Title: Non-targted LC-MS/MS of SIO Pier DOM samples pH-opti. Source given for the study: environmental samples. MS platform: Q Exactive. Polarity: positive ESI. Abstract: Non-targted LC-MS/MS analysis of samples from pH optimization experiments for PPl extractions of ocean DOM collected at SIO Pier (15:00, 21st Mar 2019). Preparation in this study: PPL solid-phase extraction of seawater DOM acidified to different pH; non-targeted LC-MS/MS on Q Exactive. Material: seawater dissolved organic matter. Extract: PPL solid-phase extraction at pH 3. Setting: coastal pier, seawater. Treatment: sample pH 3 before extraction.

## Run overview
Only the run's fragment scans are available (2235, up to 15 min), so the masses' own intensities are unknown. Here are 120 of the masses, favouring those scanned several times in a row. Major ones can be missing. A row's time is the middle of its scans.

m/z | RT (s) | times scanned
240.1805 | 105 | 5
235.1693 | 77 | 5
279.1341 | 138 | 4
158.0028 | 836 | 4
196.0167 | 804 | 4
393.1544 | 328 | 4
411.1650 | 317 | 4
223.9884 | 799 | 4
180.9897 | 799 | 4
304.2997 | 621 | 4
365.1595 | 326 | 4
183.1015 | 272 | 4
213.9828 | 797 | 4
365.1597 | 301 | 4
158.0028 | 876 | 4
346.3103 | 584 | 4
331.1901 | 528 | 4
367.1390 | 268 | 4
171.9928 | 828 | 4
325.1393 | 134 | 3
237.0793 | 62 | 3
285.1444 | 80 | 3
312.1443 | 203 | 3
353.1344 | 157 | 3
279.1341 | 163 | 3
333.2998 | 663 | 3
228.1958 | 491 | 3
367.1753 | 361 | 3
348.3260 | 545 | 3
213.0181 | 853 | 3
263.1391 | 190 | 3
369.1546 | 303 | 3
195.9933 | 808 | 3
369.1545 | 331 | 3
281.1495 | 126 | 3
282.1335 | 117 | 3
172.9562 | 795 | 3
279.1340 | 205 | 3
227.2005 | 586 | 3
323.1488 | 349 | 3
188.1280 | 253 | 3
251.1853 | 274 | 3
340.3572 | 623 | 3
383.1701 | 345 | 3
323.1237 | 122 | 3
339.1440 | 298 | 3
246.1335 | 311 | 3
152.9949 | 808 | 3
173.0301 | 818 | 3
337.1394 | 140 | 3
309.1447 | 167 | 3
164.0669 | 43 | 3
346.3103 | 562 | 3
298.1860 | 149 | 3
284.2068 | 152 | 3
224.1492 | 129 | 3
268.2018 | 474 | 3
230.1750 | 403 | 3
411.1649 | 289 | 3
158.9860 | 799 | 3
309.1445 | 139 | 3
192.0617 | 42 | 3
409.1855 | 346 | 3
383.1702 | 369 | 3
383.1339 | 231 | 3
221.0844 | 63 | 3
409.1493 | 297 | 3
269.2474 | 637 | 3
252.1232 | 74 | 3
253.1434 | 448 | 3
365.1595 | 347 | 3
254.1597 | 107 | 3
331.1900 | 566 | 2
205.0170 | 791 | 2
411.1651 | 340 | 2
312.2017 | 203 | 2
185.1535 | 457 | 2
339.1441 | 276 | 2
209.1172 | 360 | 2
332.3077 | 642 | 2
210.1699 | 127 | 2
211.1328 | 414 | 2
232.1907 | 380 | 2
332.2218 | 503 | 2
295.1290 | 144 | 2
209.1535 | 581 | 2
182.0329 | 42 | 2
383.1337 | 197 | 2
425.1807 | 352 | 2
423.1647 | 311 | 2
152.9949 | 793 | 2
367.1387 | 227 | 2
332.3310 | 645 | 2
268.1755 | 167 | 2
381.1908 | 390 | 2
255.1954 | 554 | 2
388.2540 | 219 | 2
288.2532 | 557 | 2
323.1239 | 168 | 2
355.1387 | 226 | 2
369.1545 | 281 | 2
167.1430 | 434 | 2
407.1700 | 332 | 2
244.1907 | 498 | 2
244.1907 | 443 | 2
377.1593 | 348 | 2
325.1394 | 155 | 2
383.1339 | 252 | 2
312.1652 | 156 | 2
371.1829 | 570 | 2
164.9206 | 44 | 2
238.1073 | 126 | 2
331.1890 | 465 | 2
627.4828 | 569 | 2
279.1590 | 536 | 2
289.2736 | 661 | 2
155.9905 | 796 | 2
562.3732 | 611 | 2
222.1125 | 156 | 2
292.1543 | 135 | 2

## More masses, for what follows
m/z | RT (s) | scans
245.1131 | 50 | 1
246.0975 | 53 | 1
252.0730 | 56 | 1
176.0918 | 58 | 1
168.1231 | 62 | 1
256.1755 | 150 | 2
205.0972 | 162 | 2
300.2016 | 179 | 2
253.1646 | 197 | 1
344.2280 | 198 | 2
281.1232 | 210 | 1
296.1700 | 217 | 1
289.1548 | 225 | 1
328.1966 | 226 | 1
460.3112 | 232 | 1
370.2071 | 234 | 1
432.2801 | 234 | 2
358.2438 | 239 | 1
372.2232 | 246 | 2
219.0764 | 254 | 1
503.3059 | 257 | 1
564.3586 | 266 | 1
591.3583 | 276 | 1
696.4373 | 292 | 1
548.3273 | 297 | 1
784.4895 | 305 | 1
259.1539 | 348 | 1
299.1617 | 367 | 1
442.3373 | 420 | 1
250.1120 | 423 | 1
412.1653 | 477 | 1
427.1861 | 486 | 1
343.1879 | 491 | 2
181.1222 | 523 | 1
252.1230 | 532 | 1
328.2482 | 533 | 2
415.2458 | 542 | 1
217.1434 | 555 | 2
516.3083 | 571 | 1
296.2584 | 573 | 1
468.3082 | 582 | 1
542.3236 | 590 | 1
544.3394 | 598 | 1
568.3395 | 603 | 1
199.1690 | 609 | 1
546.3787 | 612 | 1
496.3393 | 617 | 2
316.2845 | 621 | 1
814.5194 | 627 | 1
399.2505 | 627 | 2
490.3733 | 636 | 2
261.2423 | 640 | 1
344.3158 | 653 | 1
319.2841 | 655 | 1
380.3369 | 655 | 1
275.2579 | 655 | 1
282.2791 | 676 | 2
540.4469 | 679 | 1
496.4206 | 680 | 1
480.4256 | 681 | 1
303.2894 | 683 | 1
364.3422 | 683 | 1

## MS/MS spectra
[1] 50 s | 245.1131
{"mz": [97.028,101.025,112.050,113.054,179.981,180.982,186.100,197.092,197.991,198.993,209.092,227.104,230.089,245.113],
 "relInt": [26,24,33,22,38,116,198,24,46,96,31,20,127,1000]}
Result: Tentatively Palythine, COC1=C(N)CC(O)(CO)CC1=NCC(=O)O (C10H16N2O5, [M+H]+). Class: Carboxylic acids and derivatives.
Peak assignments: 97.028 = C5H5O2+ (loss of C5H12N2O3); 197.092 = C9H13N2O3+ (loss of CH4O2); 209.092 = C10H13N2O3+ (loss of 2 H2O); 230.089 = C9H14N2O5+•; 245.113 = precursor
Ranked candidates for C10H16N2O5 [M+H]+: Palythine, COC1=C(N)CC(O)(CO)CC1=NCC(=O)O 55%; none of these 45%

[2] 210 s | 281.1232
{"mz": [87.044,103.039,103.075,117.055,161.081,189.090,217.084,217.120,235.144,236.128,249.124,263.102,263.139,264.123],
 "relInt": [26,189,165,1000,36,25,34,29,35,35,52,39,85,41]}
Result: [M+H]+ of C11H20O8; a weak lead is COC(=O)COCCOCCOCCOCC(=O)O or something close to it.
Peak assignments: 103.039 = C4H7O3+ (loss of C7H14O5); 103.075 = C5H11O2+ (loss of C6H10O6); 117.055 = C5H9O3+ (loss of C6H12O5)
Ranked candidates for C11H20O8 [M+H]+: COC(=O)COCCOCCOCCOCC(=O)O 27%; none of these 73%

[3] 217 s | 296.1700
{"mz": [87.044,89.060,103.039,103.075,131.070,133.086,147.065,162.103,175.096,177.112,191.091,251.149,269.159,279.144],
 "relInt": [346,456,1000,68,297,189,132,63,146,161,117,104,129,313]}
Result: Tentatively 1,4,7,10,13,16-hexaoxacyclooctadecan-2-one, O=C1COCCOCCOCCOCCOCCO1 (C12H22O7, [M+NH4]+).
Peak assignments: 87.044 = C4H7O2+; 89.060 = C4H9O2+; 103.039 = C4H7O3+ (loss of C8H19NO4); 103.075 = C5H11O2+ (loss of C7H15NO5); 131.070 = C6H11O3+ (loss of C6H15NO4); 133.086 = C6H13O3+ (loss of C6H13NO4); 147.065 = C6H11O4+ (loss of C6H15NO3); 175.096 = C8H15O4+ (loss of C4H11NO3); 177.112 = C8H17O4+ (loss of C4H9NO3); 191.091 = C8H15O5+ (loss of C4H11NO2); 251.149 = C11H23O6+ (loss of CH3NO); 269.159 = C11H25O7+ (loss of HCN); 279.144 = C12H23O7+ (loss of NH3)
Ranked candidates for C12H22O7 [M+NH4]+: 1,4,7,10,13,16-hexaoxacyclooctadecan-2-one, O=C1COCCOCCOCCOCCOCCO1 66%; none of these 34%

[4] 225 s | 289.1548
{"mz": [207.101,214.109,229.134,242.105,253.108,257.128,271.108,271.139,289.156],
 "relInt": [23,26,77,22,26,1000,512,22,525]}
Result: Tentatively COC(=O)c1ccc(C)cc1C1=NC(C)(C(C)C)C(=O)N1 (C16H20N2O3, [M+H]+).
Peak assignments: 229.134 = C14H17N2O+ (loss of C2H4O2); 257.128 = C15H17N2O2+ (loss of CH4O); 289.156 = precursor
Ranked candidates for C16H20N2O3 [M+H]+: COC(=O)c1ccc(C)cc1C1=NC(C)(C(C)C)C(=O)N1 60%; Imazamethabenz methyl (meta), COC(=O)c1cc(C)ccc1C1=NC(C)(C(C)C)C(=O)N1 16%; Rollipyrrole, C=CC1=C(C)C(=O)NC1(C=C1NC(=O)C(CC)=C1C)OC 6%; CCC1=C(C)C(=O)NC1=Cc1[nH]c(C)c(C(=O)OC)c1C 4%; none of these 14%

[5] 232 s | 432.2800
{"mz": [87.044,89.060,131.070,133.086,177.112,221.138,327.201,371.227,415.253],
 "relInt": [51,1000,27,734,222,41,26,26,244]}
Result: Likely Nonaethylene glycol, OCCOCCOCCOCCOCCOCCOCCOCCOCCO (C18H38O10, [M+NH4]+). Class: Organooxygen compounds.
Peak assignments: 87.044 = C4H7O2+; 89.060 = C4H9O2+; 133.086 = C6H13O3+; 177.112 = C8H17O4+; 221.138 = C10H21O5+; 415.253 = C18H39O10+ (loss of NH3)
Ranked candidates for C18H38O10 [M+NH4]+: Nonaethylene glycol, OCCOCCOCCOCCOCCOCCOCCOCCOCCO 88%; none of these 12%

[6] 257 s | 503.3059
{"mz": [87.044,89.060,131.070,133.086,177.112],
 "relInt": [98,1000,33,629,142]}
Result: [M+H]+, C22H46O12, C(COCCOCCOCCOCCOCCOCCOCCOCCO)OCCOCCO, undecaethylene glycol [level 2] A positional isomer or stereoisomer could give the same spectrum. Class: Organic oxygen compounds / Organooxygen compounds.
Peak assignments: 87.044 = C4H7O2+; 89.060 = C4H9O2+; 131.070 = C6H11O3+; 133.086 = C6H13O3+; 177.112 = C8H17O4+

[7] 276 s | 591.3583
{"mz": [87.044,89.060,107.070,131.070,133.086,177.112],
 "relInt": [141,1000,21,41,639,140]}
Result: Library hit: HO-PEG13-OH; C26H54O14; [M+H]+; OCCOCCOCCOCCOCCOCCOCCOCCOCCOCCOCCOCCOCCO. Stereochemistry is not determined.
Peak assignments: 87.044 = C4H7O2+; 89.060 = C4H9O2+; 131.070 = C6H11O3+; 133.086 = C6H13O3+; 177.112 = C8H17O4+

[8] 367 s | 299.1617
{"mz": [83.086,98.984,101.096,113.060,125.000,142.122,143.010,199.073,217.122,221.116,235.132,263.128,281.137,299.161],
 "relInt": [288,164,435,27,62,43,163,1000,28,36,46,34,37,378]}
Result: Level 3: C12H27O6P | [M+H]+ | Bis(2-butoxyethyl) hydrogen phosphate or isomer | CCCCOCCOP(=O)(O)OCCOCCCC.
Peak assignments: 83.086 = C6H11+; 98.984 = H4O4P+; 101.096 = C6H13O+ (loss of C6H15O5P); 143.010 = C2H8O5P+ (loss of C10H20O); 199.073 = C6H16O5P+ (loss of C6H12O); 299.161 = precursor

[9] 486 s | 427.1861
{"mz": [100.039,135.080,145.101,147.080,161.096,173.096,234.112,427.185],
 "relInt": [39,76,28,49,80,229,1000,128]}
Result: Tentatively CC(C)(c1ccc(OCC2CNC(=O)O2)cc1)c1ccc(OCC2CNC(=O)O2)cc1 (C23H26N2O6, [M+H]+).
Peak assignments: 135.080 = C9H11O+; 147.080 = C10H11O+; 161.096 = C11H13O+; 173.096 = C12H13O+; 234.112 = C13H16NO3+ (loss of C10H11NO3); 427.185 = precursor
Ranked candidates for C23H26N2O6 [M+H]+: CC(C)(c1ccc(OCC2CNC(=O)O2)cc1)c1ccc(OCC2CNC(=O)O2)cc1 56%; none of these 44%

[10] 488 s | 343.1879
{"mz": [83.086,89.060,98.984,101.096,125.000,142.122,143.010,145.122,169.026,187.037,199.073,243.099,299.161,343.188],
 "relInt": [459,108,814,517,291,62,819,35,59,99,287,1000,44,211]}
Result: Tentatively bis(2-butoxyethyl) 2-hydroxyethyl phosphate, CCCCOCCOP(=O)(OCCO)OCCOCCCC (C14H31O7P, [M+H]+). Class: Organic phosphoric acids and derivatives.
Peak assignments: 83.086 = C6H11+; 89.060 = C4H9O2+; 98.984 = H4O4P+; 101.096 = C6H13O+; 125.000 = C2H6O4P+; 143.010 = C2H8O5P+; 169.026 = C4H10O5P+ (loss of C10H22O2); 187.037 = C4H12O6P+ (loss of C10H20O); 199.073 = C6H16O5P+ (loss of C8H16O2); 243.099 = C8H20O6P+ (loss of C6H12O); 299.161 = C12H28O6P+ (loss of C2H4O); 343.188 = precursor
Ranked candidates for C14H31O7P [M+H]+: bis(2-butoxyethyl) 2-hydroxyethyl phosphate, CCCCOCCOP(=O)(OCCO)OCCOCCCC 63%; CCCCOCCOCCOP(=O)(O)OCCOCCCC (in silico) 5%; none of these 32%

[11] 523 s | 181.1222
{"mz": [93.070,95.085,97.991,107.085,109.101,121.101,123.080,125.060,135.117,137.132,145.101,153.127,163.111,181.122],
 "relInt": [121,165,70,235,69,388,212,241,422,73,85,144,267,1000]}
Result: Formula C11H16O2, ion [M+H]+. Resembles Dihydroactinidiolide (C1=C2C(C)(C)CCCC2(C)OC1=O) but not peak for peak; possibly an isomer. Class: Organoheterocyclic compounds / Benzofurans.
Peak assignments: 93.070 = C7H9+ (loss of C4H8O2); 95.085 = C7H11+ (loss of C4H6O2); 107.085 = C8H11+ (loss of C3H6O2); 109.101 = C8H13+ (loss of C3H4O2); 121.101 = C9H13+ (loss of C2H4O2); 123.080 = C8H11O+ (loss of C3H6O); 125.060 = C7H9O2+ (loss of C4H8); 135.117 = C10H15+ (loss of CH2O2); 137.132 = C10H17+ (loss of CO2); 145.101 = C11H13+ (loss of 2 H2O); 153.127 = C10H17O+ (loss of CO); 163.111 = C11H15O+ (loss of H2O); 181.122 = precursor

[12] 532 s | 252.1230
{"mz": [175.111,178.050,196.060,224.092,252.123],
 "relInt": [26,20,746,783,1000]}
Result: Likely CCOC(=O)c1cc(C(=O)OCC)c(C)nc1C (C13H17NO4, [M+H]+). Class: Pyridines and derivatives.
Peak assignments: 196.060 = C9H10NO4+ (loss of C4H8); 224.092 = C11H14NO4+ (loss of C2H4); 252.123 = precursor
Ranked candidates for C13H17NO4 [M+H]+: CCOC(=O)c1cc(C(=O)OCC)c(C)nc1C 73%; diethyl 2-ethylpyridine-3,5-dicarboxylate, CCOC(=O)c1cnc(CC)c(C(=O)OCC)c1 8%; none of these 19%

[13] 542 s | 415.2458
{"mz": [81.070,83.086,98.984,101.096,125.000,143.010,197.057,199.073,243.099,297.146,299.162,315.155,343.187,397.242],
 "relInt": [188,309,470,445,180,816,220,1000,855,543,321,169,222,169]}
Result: C18H39O8P, [M+H]+: CCCCOCCOP(=O)(OCCOCCCC)OCCOCCC(C)O or an isomer (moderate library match).
Peak assignments: 81.070 = C6H9+; 83.086 = C6H11+; 98.984 = H4O4P+; 101.096 = C6H13O+; 125.000 = C2H6O4P+; 143.010 = C2H8O5P+; 197.057 = C6H14O5P+; 199.073 = C6H16O5P+; 243.099 = C8H20O6P+ (loss of C10H20O2); 297.146 = C12H26O6P+ (loss of C6H14O2); 299.162 = C12H28O6P+ (loss of C6H12O2); 343.187 = C14H32O7P+ (loss of C4H8O)

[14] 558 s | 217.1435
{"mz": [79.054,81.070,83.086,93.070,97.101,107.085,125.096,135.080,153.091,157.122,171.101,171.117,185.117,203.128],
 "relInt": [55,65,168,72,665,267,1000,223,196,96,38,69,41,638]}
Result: Likely Dimethyl azelate, COC(=O)CCCCCCCC(=O)OC (C11H20O4, [M+H]+). Class: Fatty Acyls.
Peak assignments: 79.054 = C6H7+; 81.070 = C6H9+ (loss of C5H12O4); 83.086 = C6H11+ (loss of C5H10O4); 93.070 = C7H9+; 97.101 = C7H13+ (loss of C4H8O4); 107.085 = C8H11+; 125.096 = C8H13O+ (loss of C3H8O3); 135.080 = C9H11O+; 153.091 = C9H13O2+; 157.122 = C9H17O2+ (loss of C2H4O2); 185.117 = C10H17O3+ (loss of CH4O); 203.128 = C10H19O4+ (loss of CH2)
Ranked candidates for C11H20O4 [M+H]+: Dimethyl azelate, COC(=O)CCCCCCCC(=O)OC 71%; 10-Methoxy-10-oxodecanoic acid, COC(=O)CCCCCCCCC(=O)O 4%; none of these 25%

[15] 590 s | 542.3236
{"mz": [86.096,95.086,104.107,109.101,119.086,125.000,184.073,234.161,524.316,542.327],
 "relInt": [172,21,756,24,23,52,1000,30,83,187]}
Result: [M+H]+ of LPC 20:5, C28H48NO7P (rule-based lipid annotation). Double-bond position and branching are not determined.
Peak assignments: 86.096 = C5H12N+; 104.107 = C5H14NO+; 125.000 = C2H6O4P+; 184.073 = C5H15NO4P+; 542.327 = precursor

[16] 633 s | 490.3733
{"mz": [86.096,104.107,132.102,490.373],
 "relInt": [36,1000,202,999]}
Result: Likely LDGCC 16:0, CCCCCCCCCCCCCCCC(=O)OCC(O)COC(OCC[N+](C)(C)C)C(=O)[O-] or a close isomer (C26H51NO7, [M+H]+).
Peak assignments: 104.107 = C5H14NO+; 132.102 = C6H14NO2+; 490.373 = precursor

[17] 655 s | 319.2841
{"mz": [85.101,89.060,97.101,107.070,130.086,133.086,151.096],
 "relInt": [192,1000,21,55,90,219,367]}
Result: [M+H]+ of Triethylene Glycol Monododecyl Ether (C18H38O4); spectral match. CCCCCCCCCCCCOCCOCCOCCO Chain, branch and double-bond positions are not determined.
Peak assignments: 85.101 = C6H13+; 97.101 = C7H13+; 107.070 = C4H11O3+; 151.096 = C6H15O4+ (loss of C12H24)

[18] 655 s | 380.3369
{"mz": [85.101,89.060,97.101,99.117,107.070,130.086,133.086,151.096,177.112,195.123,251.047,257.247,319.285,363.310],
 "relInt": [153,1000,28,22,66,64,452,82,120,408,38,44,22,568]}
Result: Likely 3,6,9,12-Tetraoxatetracosan-1-ol, CCCCCCCCCCCCOCCOCCOCCOCCO or a close isomer (C20H42O5, [M+NH4]+). Class: Organooxygen compounds.
Peak assignments: 85.101 = C6H13+; 107.070 = C4H11O3+; 151.096 = C6H15O4+; 195.123 = C8H19O5+ (loss of C12H27N); 363.310 = C20H43O5+ (loss of NH3)

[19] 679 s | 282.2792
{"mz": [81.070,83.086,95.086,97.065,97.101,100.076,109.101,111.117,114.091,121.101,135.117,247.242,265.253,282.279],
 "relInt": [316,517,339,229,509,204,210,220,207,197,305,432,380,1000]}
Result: [M+H]+ of FA 18:1 amide, C18H35NO; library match, given at the level the spectrum supports. Double-bond position and branching are not determined. (fatty acid amide).
Peak assignments: 81.070 = C6H9+; 83.086 = C6H11+ (loss of C12H25NO); 95.086 = C7H11+ (loss of C11H25NO); 97.065 = C6H9O+ (loss of C12H27N); 97.101 = C7H13+ (loss of C11H23NO); 100.076 = C5H10NO+ (loss of C13H26); 109.101 = C8H13+ (loss of C10H23NO); 111.117 = C8H15+ (loss of C10H21NO); 114.091 = C6H12NO+ (loss of C12H24); 121.101 = C9H13+; 135.117 = C10H15+; 247.242 = C18H31+ (loss of H2O + NH3); 265.253 = C18H33O+ (loss of NH3); 282.279 = precursor

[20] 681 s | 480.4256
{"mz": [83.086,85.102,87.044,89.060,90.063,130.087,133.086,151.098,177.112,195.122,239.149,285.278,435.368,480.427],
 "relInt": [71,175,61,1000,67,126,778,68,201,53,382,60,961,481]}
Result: [M+NH4]+ of C26H54O6; a weak lead is 2-[2-[2-[2-(2-hexadecoxyethoxy)ethoxy]ethoxy]ethoxy]ethanol, CCCCCCCCCCCCCCCCOCCOCCOCCOCCOCCO or something close to it.
Peak assignments: 83.086 = C6H11+; 85.102 = C6H13+; 87.044 = C4H7O2+; 195.122 = C8H19O5+; 239.149 = C10H23O6+; 435.368 = C24H51O6+ (loss of C2H7N); 480.427 = precursor

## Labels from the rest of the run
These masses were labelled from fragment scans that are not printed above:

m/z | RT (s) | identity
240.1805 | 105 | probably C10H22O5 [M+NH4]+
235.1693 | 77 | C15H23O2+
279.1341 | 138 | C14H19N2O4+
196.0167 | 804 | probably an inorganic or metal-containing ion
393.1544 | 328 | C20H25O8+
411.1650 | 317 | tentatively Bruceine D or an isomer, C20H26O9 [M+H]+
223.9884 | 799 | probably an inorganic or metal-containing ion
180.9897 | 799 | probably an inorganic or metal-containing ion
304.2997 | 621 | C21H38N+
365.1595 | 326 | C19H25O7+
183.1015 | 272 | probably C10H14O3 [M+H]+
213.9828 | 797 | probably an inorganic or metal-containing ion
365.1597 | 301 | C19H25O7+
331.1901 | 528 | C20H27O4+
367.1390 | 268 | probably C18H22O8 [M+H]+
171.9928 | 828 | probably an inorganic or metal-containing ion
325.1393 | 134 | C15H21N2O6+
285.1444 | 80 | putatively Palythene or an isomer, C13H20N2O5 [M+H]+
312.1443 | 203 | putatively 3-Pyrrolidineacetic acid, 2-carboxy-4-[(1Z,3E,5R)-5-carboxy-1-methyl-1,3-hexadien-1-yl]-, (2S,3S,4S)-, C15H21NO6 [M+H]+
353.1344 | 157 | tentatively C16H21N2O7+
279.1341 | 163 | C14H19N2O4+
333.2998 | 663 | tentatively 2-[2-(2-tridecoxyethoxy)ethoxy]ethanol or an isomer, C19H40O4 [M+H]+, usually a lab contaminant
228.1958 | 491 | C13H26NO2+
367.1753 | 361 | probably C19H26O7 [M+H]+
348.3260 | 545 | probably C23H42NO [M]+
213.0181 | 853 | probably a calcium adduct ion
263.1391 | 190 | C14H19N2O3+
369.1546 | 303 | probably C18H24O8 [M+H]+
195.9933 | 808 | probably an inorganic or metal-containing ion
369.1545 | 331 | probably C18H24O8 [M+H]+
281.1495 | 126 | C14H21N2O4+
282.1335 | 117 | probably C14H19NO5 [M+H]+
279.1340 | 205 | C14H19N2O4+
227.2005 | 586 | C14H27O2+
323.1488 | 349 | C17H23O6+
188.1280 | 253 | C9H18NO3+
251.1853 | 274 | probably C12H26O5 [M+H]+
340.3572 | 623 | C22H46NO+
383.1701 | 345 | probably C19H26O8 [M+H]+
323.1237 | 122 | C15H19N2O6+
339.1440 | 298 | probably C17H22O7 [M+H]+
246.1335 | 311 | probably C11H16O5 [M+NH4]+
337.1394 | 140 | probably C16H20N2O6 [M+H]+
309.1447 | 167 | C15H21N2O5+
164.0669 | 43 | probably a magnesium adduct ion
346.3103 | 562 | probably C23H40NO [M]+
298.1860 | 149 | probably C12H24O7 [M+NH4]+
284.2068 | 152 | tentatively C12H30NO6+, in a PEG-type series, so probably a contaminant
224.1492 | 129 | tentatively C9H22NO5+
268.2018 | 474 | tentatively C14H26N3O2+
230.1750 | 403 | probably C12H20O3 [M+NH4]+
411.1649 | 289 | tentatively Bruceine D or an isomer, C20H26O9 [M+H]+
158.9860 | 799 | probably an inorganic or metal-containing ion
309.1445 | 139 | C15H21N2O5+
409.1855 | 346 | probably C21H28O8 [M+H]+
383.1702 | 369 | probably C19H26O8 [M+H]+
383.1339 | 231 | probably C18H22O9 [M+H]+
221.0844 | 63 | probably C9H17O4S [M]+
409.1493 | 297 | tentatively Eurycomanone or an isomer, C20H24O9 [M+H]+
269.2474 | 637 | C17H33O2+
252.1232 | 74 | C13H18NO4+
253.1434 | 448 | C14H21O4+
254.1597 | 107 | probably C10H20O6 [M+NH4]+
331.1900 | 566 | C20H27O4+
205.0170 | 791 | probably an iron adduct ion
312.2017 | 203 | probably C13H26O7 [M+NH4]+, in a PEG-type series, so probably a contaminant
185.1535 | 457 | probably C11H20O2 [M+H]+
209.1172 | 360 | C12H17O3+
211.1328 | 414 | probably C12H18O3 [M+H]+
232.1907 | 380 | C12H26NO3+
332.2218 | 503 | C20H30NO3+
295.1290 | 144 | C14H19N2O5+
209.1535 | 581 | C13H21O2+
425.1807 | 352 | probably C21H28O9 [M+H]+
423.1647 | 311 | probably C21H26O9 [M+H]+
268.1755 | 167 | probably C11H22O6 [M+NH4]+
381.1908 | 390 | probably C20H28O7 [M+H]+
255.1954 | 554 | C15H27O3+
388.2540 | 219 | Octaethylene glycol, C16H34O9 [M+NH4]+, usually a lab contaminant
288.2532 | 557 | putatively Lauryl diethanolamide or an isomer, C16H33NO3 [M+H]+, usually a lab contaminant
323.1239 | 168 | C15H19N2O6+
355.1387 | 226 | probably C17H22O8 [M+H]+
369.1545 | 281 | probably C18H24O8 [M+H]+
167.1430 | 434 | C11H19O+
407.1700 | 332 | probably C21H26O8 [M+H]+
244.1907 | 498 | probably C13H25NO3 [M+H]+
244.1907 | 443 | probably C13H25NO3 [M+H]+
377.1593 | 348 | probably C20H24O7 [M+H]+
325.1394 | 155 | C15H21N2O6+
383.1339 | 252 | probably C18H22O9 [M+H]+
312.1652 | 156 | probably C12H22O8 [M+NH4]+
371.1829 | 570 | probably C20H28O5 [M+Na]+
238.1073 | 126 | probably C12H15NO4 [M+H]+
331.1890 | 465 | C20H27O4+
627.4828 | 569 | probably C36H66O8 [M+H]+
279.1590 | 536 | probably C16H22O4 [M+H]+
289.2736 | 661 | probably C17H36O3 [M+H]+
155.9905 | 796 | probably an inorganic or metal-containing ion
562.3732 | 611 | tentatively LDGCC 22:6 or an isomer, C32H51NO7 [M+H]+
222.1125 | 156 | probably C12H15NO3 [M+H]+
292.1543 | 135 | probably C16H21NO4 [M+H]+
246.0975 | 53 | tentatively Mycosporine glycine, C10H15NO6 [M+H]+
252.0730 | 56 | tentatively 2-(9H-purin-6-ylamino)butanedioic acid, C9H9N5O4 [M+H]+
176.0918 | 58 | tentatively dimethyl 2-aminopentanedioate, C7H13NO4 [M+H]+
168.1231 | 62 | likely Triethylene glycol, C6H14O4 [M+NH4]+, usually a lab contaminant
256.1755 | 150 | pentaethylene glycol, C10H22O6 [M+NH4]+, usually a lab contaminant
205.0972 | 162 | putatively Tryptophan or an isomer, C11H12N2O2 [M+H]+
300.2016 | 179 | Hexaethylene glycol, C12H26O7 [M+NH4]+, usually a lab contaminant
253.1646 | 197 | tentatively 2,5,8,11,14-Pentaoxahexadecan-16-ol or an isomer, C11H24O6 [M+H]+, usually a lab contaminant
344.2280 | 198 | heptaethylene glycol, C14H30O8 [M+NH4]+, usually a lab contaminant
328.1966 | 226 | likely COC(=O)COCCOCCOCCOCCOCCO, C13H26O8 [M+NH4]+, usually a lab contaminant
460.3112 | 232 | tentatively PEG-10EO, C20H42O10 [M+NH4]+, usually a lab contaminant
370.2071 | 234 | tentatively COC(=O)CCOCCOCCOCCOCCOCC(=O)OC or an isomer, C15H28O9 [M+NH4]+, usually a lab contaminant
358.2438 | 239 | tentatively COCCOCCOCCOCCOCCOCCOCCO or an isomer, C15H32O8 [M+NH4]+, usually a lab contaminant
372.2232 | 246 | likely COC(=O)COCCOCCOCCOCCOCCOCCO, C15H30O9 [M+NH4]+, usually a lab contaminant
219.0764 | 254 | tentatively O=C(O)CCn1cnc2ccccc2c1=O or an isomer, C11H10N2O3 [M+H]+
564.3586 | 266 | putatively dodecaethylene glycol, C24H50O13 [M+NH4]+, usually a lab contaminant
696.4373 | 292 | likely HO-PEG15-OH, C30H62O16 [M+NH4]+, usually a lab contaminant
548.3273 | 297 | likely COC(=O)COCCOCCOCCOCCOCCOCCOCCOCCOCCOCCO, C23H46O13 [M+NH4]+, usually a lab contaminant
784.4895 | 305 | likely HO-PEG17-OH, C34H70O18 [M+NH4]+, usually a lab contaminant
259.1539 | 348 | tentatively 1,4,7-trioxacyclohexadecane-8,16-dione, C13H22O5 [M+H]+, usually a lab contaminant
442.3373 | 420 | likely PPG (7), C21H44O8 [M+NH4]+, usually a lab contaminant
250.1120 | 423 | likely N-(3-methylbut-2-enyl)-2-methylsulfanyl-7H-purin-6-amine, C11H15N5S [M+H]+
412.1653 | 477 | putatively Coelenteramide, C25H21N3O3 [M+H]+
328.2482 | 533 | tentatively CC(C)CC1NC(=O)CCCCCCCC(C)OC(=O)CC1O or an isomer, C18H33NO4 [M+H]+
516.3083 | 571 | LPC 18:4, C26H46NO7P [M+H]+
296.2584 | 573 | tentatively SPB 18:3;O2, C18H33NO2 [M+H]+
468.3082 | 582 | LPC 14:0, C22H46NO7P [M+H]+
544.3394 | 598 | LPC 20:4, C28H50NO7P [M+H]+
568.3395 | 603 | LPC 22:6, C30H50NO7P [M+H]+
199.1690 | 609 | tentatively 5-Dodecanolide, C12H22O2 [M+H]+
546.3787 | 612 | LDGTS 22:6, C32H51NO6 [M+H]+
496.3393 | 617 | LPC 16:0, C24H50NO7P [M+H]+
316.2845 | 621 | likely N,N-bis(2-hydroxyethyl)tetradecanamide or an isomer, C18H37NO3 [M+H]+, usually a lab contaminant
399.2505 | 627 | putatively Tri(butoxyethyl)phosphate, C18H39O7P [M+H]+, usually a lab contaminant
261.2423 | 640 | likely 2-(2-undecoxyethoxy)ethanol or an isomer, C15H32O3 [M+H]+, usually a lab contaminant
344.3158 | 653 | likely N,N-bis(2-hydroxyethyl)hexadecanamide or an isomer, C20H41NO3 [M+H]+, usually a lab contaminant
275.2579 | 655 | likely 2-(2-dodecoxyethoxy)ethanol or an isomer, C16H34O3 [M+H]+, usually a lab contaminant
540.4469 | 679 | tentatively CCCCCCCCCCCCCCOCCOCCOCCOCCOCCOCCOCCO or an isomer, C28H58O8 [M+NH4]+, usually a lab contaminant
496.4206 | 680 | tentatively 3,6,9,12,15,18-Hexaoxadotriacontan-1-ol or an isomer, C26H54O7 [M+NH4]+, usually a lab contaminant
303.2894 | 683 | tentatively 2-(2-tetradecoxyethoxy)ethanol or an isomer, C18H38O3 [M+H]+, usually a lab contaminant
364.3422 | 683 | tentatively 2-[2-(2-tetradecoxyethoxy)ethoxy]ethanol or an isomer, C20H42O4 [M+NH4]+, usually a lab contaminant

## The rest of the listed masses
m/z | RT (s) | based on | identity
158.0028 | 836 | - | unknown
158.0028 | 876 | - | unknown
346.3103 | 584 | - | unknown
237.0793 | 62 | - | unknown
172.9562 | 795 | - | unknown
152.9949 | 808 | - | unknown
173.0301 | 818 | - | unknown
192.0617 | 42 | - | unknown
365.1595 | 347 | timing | probably [M+H-H2O]+ of the molecule that gives 383.1701 (C19H26O8)
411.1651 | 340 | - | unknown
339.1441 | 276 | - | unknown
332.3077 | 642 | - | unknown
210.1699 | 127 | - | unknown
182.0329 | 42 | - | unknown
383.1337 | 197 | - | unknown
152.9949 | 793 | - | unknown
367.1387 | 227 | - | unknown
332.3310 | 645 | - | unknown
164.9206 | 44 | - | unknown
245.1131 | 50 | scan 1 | tentatively Palythine, C10H16N2O5 [M+H]+
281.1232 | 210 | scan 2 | tentatively COC(=O)COCCOCCOCCOCC(=O)O or an isomer, C11H20O8 [M+H]+, usually a lab contaminant
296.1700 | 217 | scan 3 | tentatively 1,4,7,10,13,16-hexaoxacyclooctadecan-2-one, C12H22O7 [M+NH4]+, usually a lab contaminant
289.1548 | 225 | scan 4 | tentatively COC(=O)c1ccc(C)cc1C1=NC(C)(C(C)C)C(=O)N1, C16H20N2O3 [M+H]+
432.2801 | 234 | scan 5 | likely Nonaethylene glycol, C18H38O10 [M+NH4]+, usually a lab contaminant
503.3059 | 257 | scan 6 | putatively undecaethylene glycol, C22H46O12 [M+H]+, usually a lab contaminant
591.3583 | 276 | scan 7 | putatively HO-PEG13-OH, C26H54O14 [M+H]+, usually a lab contaminant
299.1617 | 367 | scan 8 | tentatively Bis(2-butoxyethyl) hydrogen phosphate or an isomer, C12H27O6P [M+H]+, usually a lab contaminant
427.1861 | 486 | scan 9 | tentatively CC(C)(c1ccc(OCC2CNC(=O)O2)cc1)c1ccc(OCC2CNC(=O)O2)cc1, C23H26N2O6 [M+H]+, usually a lab contaminant
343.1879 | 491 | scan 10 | tentatively bis(2-butoxyethyl) 2-hydroxyethyl phosphate, C14H31O7P [M+H]+, usually a lab contaminant
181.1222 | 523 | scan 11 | tentatively Dihydroactinidiolide or an isomer, C11H16O2 [M+H]+
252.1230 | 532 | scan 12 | likely CCOC(=O)c1cc(C(=O)OCC)c(C)nc1C, C13H17NO4 [M+H]+
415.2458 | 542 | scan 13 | tentatively CCCCOCCOP(=O)(OCCOCCCC)OCCOCCC(C)O or an isomer, C18H39O8P [M+H]+, usually a lab contaminant
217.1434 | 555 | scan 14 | likely Dimethyl azelate, C11H20O4 [M+H]+
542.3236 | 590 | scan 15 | LPC 20:5, C28H48NO7P [M+H]+
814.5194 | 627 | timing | probably [2M+NH4]+ of the molecule that gives 399.2505 (putatively Tri(butoxyethyl)phosphate), usually a lab contaminant
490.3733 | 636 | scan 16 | likely LDGCC 16:0 or an isomer, C26H51NO7 [M+H]+
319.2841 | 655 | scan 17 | putatively Triethylene Glycol Monododecyl Ether or an isomer, C18H38O4 [M+H]+, usually a lab contaminant
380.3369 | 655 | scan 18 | likely 3,6,9,12-Tetraoxatetracosan-1-ol or an isomer, C20H42O5 [M+NH4]+, usually a lab contaminant
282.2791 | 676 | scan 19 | putatively FA 18:1 amide, C18H35NO [M+H]+, usually a lab contaminant
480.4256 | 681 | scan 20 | tentatively 2-[2-[2-[2-(2-hexadecoxyethoxy)ethoxy]ethoxy]ethoxy]ethanol or an isomer, C26H54O6 [M+NH4]+, usually a lab contaminant

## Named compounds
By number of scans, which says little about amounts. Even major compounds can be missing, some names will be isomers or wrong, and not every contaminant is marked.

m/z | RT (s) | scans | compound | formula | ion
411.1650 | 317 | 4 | tentatively Bruceine D or an isomer | C20H26O9 | [M+H]+
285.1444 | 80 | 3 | putatively Palythene or an isomer | C13H20N2O5 | [M+H]+
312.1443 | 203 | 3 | putatively 3-Pyrrolidineacetic acid, 2-carboxy-4-[(1Z,3E,5R)-5-carboxy-1-methyl-1,3-hexadien-1-yl]-, (2S,3S,4S)- | C15H21NO6 | [M+H]+
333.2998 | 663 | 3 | tentatively 2-[2-(2-tridecoxyethoxy)ethoxy]ethanol or an isomer, usually a lab contaminant | C19H40O4 | [M+H]+
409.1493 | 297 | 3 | tentatively Eurycomanone or an isomer | C20H24O9 | [M+H]+
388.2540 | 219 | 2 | Octaethylene glycol, usually a lab contaminant | C16H34O9 | [M+NH4]+
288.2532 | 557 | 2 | putatively Lauryl diethanolamide or an isomer, usually a lab contaminant | C16H33NO3 | [M+H]+
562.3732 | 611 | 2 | tentatively LDGCC 22:6 or an isomer | C32H51NO7 | [M+H]+
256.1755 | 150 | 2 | pentaethylene glycol, usually a lab contaminant | C10H22O6 | [M+NH4]+
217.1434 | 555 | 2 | likely Dimethyl azelate | C11H20O4 | [M+H]+
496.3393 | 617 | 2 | LPC 16:0 | C24H50NO7P | [M+H]+
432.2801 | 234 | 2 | likely Nonaethylene glycol, usually a lab contaminant | C18H38O10 | [M+NH4]+
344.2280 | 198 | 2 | heptaethylene glycol, usually a lab contaminant | C14H30O8 | [M+NH4]+
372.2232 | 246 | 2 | likely COC(=O)COCCOCCOCCOCCOCCOCCO, usually a lab contaminant | C15H30O9 | [M+NH4]+
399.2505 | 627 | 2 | putatively Tri(butoxyethyl)phosphate, usually a lab contaminant | C18H39O7P | [M+H]+
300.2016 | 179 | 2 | Hexaethylene glycol, usually a lab contaminant | C12H26O7 | [M+NH4]+
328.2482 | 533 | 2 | tentatively CC(C)CC1NC(=O)CCCCCCCC(C)OC(=O)CC1O or an isomer | C18H33NO4 | [M+H]+
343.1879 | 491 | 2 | tentatively bis(2-butoxyethyl) 2-hydroxyethyl phosphate, usually a lab contaminant | C14H31O7P | [M+H]+
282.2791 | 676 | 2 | putatively FA 18:1 amide, usually a lab contaminant | C18H35NO | [M+H]+
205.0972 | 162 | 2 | putatively Tryptophan or an isomer | C11H12N2O2 | [M+H]+
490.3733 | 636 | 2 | likely LDGCC 16:0 or an isomer | C26H51NO7 | [M+H]+
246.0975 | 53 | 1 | tentatively Mycosporine glycine | C10H15NO6 | [M+H]+
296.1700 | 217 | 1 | tentatively 1,4,7,10,13,16-hexaoxacyclooctadecan-2-one, usually a lab contaminant | C12H22O7 | [M+NH4]+
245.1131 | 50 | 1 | tentatively Palythine | C10H16N2O5 | [M+H]+
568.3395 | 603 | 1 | LPC 22:6 | C30H50NO7P | [M+H]+
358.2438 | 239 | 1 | tentatively COCCOCCOCCOCCOCCOCCOCCO or an isomer, usually a lab contaminant | C15H32O8 | [M+NH4]+
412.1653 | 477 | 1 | putatively Coelenteramide | C25H21N3O3 | [M+H]+
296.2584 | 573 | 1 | tentatively SPB 18:3;O2 | C18H33NO2 | [M+H]+
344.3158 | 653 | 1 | likely N,N-bis(2-hydroxyethyl)hexadecanamide or an isomer, usually a lab contaminant | C20H41NO3 | [M+H]+
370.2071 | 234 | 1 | tentatively COC(=O)CCOCCOCCOCCOCCOCC(=O)OC or an isomer, usually a lab contaminant | C15H28O9 | [M+NH4]+
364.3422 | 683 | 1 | tentatively 2-[2-(2-tetradecoxyethoxy)ethoxy]ethanol or an isomer, usually a lab contaminant | C20H42O4 | [M+NH4]+
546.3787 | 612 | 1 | LDGTS 22:6 | C32H51NO6 | [M+H]+
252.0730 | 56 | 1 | tentatively 2-(9H-purin-6-ylamino)butanedioic acid | C9H9N5O4 | [M+H]+
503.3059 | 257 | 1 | putatively undecaethylene glycol, usually a lab contaminant | C22H46O12 | [M+H]+
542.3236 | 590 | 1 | LPC 20:5 | C28H48NO7P | [M+H]+
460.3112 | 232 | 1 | tentatively PEG-10EO, usually a lab contaminant | C20H42O10 | [M+NH4]+
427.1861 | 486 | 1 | tentatively CC(C)(c1ccc(OCC2CNC(=O)O2)cc1)c1ccc(OCC2CNC(=O)O2)cc1, usually a lab contaminant | C23H26N2O6 | [M+H]+
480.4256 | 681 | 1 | tentatively 2-[2-[2-[2-(2-hexadecoxyethoxy)ethoxy]ethoxy]ethoxy]ethanol or an isomer, usually a lab contaminant | C26H54O6 | [M+NH4]+
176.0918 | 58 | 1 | tentatively dimethyl 2-aminopentanedioate | C7H13NO4 | [M+H]+
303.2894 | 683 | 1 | tentatively 2-(2-tetradecoxyethoxy)ethanol or an isomer, usually a lab contaminant | C18H38O3 | [M+H]+
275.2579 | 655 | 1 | likely 2-(2-dodecoxyethoxy)ethanol or an isomer, usually a lab contaminant | C16H34O3 | [M+H]+
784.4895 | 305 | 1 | likely HO-PEG17-OH, usually a lab contaminant | C34H70O18 | [M+NH4]+
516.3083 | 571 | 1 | LPC 18:4 | C26H46NO7P | [M+H]+
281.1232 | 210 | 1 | tentatively COC(=O)COCCOCCOCCOCC(=O)O or an isomer, usually a lab contaminant | C11H20O8 | [M+H]+
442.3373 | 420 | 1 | likely PPG (7), usually a lab contaminant | C21H44O8 | [M+NH4]+
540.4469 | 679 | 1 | tentatively CCCCCCCCCCCCCCOCCOCCOCCOCCOCCOCCOCCO or an isomer, usually a lab contaminant | C28H58O8 | [M+NH4]+
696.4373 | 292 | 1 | likely HO-PEG15-OH, usually a lab contaminant | C30H62O16 | [M+NH4]+
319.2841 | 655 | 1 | putatively Triethylene Glycol Monododecyl Ether or an isomer, usually a lab contaminant | C18H38O4 | [M+H]+
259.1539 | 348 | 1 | tentatively 1,4,7-trioxacyclohexadecane-8,16-dione, usually a lab contaminant | C13H22O5 | [M+H]+
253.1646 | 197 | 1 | tentatively 2,5,8,11,14-Pentaoxahexadecan-16-ol or an isomer, usually a lab contaminant | C11H24O6 | [M+H]+
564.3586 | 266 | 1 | putatively dodecaethylene glycol, usually a lab contaminant | C24H50O13 | [M+NH4]+
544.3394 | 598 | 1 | LPC 20:4 | C28H50NO7P | [M+H]+
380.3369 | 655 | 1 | likely 3,6,9,12-Tetraoxatetracosan-1-ol or an isomer, usually a lab contaminant | C20H42O5 | [M+NH4]+
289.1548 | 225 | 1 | tentatively COC(=O)c1ccc(C)cc1C1=NC(C)(C(C)C)C(=O)N1 | C16H20N2O3 | [M+H]+
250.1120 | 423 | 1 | likely N-(3-methylbut-2-enyl)-2-methylsulfanyl-7H-purin-6-amine | C11H15N5S | [M+H]+
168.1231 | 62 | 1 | likely Triethylene glycol, usually a lab contaminant | C6H14O4 | [M+NH4]+
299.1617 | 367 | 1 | tentatively Bis(2-butoxyethyl) hydrogen phosphate or an isomer, usually a lab contaminant | C12H27O6P | [M+H]+
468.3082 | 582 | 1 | LPC 14:0 | C22H46NO7P | [M+H]+
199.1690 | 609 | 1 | tentatively 5-Dodecanolide | C12H22O2 | [M+H]+
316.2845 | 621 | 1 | likely N,N-bis(2-hydroxyethyl)tetradecanamide or an isomer, usually a lab contaminant | C18H37NO3 | [M+H]+
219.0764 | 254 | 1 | tentatively O=C(O)CCn1cnc2ccccc2c1=O or an isomer | C11H10N2O3 | [M+H]+
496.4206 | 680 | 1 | tentatively 3,6,9,12,15,18-Hexaoxadotriacontan-1-ol or an isomer, usually a lab contaminant | C26H54O7 | [M+NH4]+
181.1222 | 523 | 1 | tentatively Dihydroactinidiolide or an isomer | C11H16O2 | [M+H]+
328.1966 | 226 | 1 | likely COC(=O)COCCOCCOCCOCCOCCO, usually a lab contaminant | C13H26O8 | [M+NH4]+
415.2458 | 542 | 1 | tentatively CCCCOCCOP(=O)(OCCOCCCC)OCCOCCC(C)O or an isomer, usually a lab contaminant | C18H39O8P | [M+H]+
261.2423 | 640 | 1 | likely 2-(2-undecoxyethoxy)ethanol or an isomer, usually a lab contaminant | C15H32O3 | [M+H]+
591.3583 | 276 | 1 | putatively HO-PEG13-OH, usually a lab contaminant | C26H54O14 | [M+H]+
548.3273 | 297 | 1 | likely COC(=O)COCCOCCOCCOCCOCCOCCOCCOCCOCCOCCO, usually a lab contaminant | C23H46O13 | [M+NH4]+
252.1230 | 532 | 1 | likely CCOC(=O)c1cc(C(=O)OCC)c(C)nc1C | C13H17NO4 | [M+H]+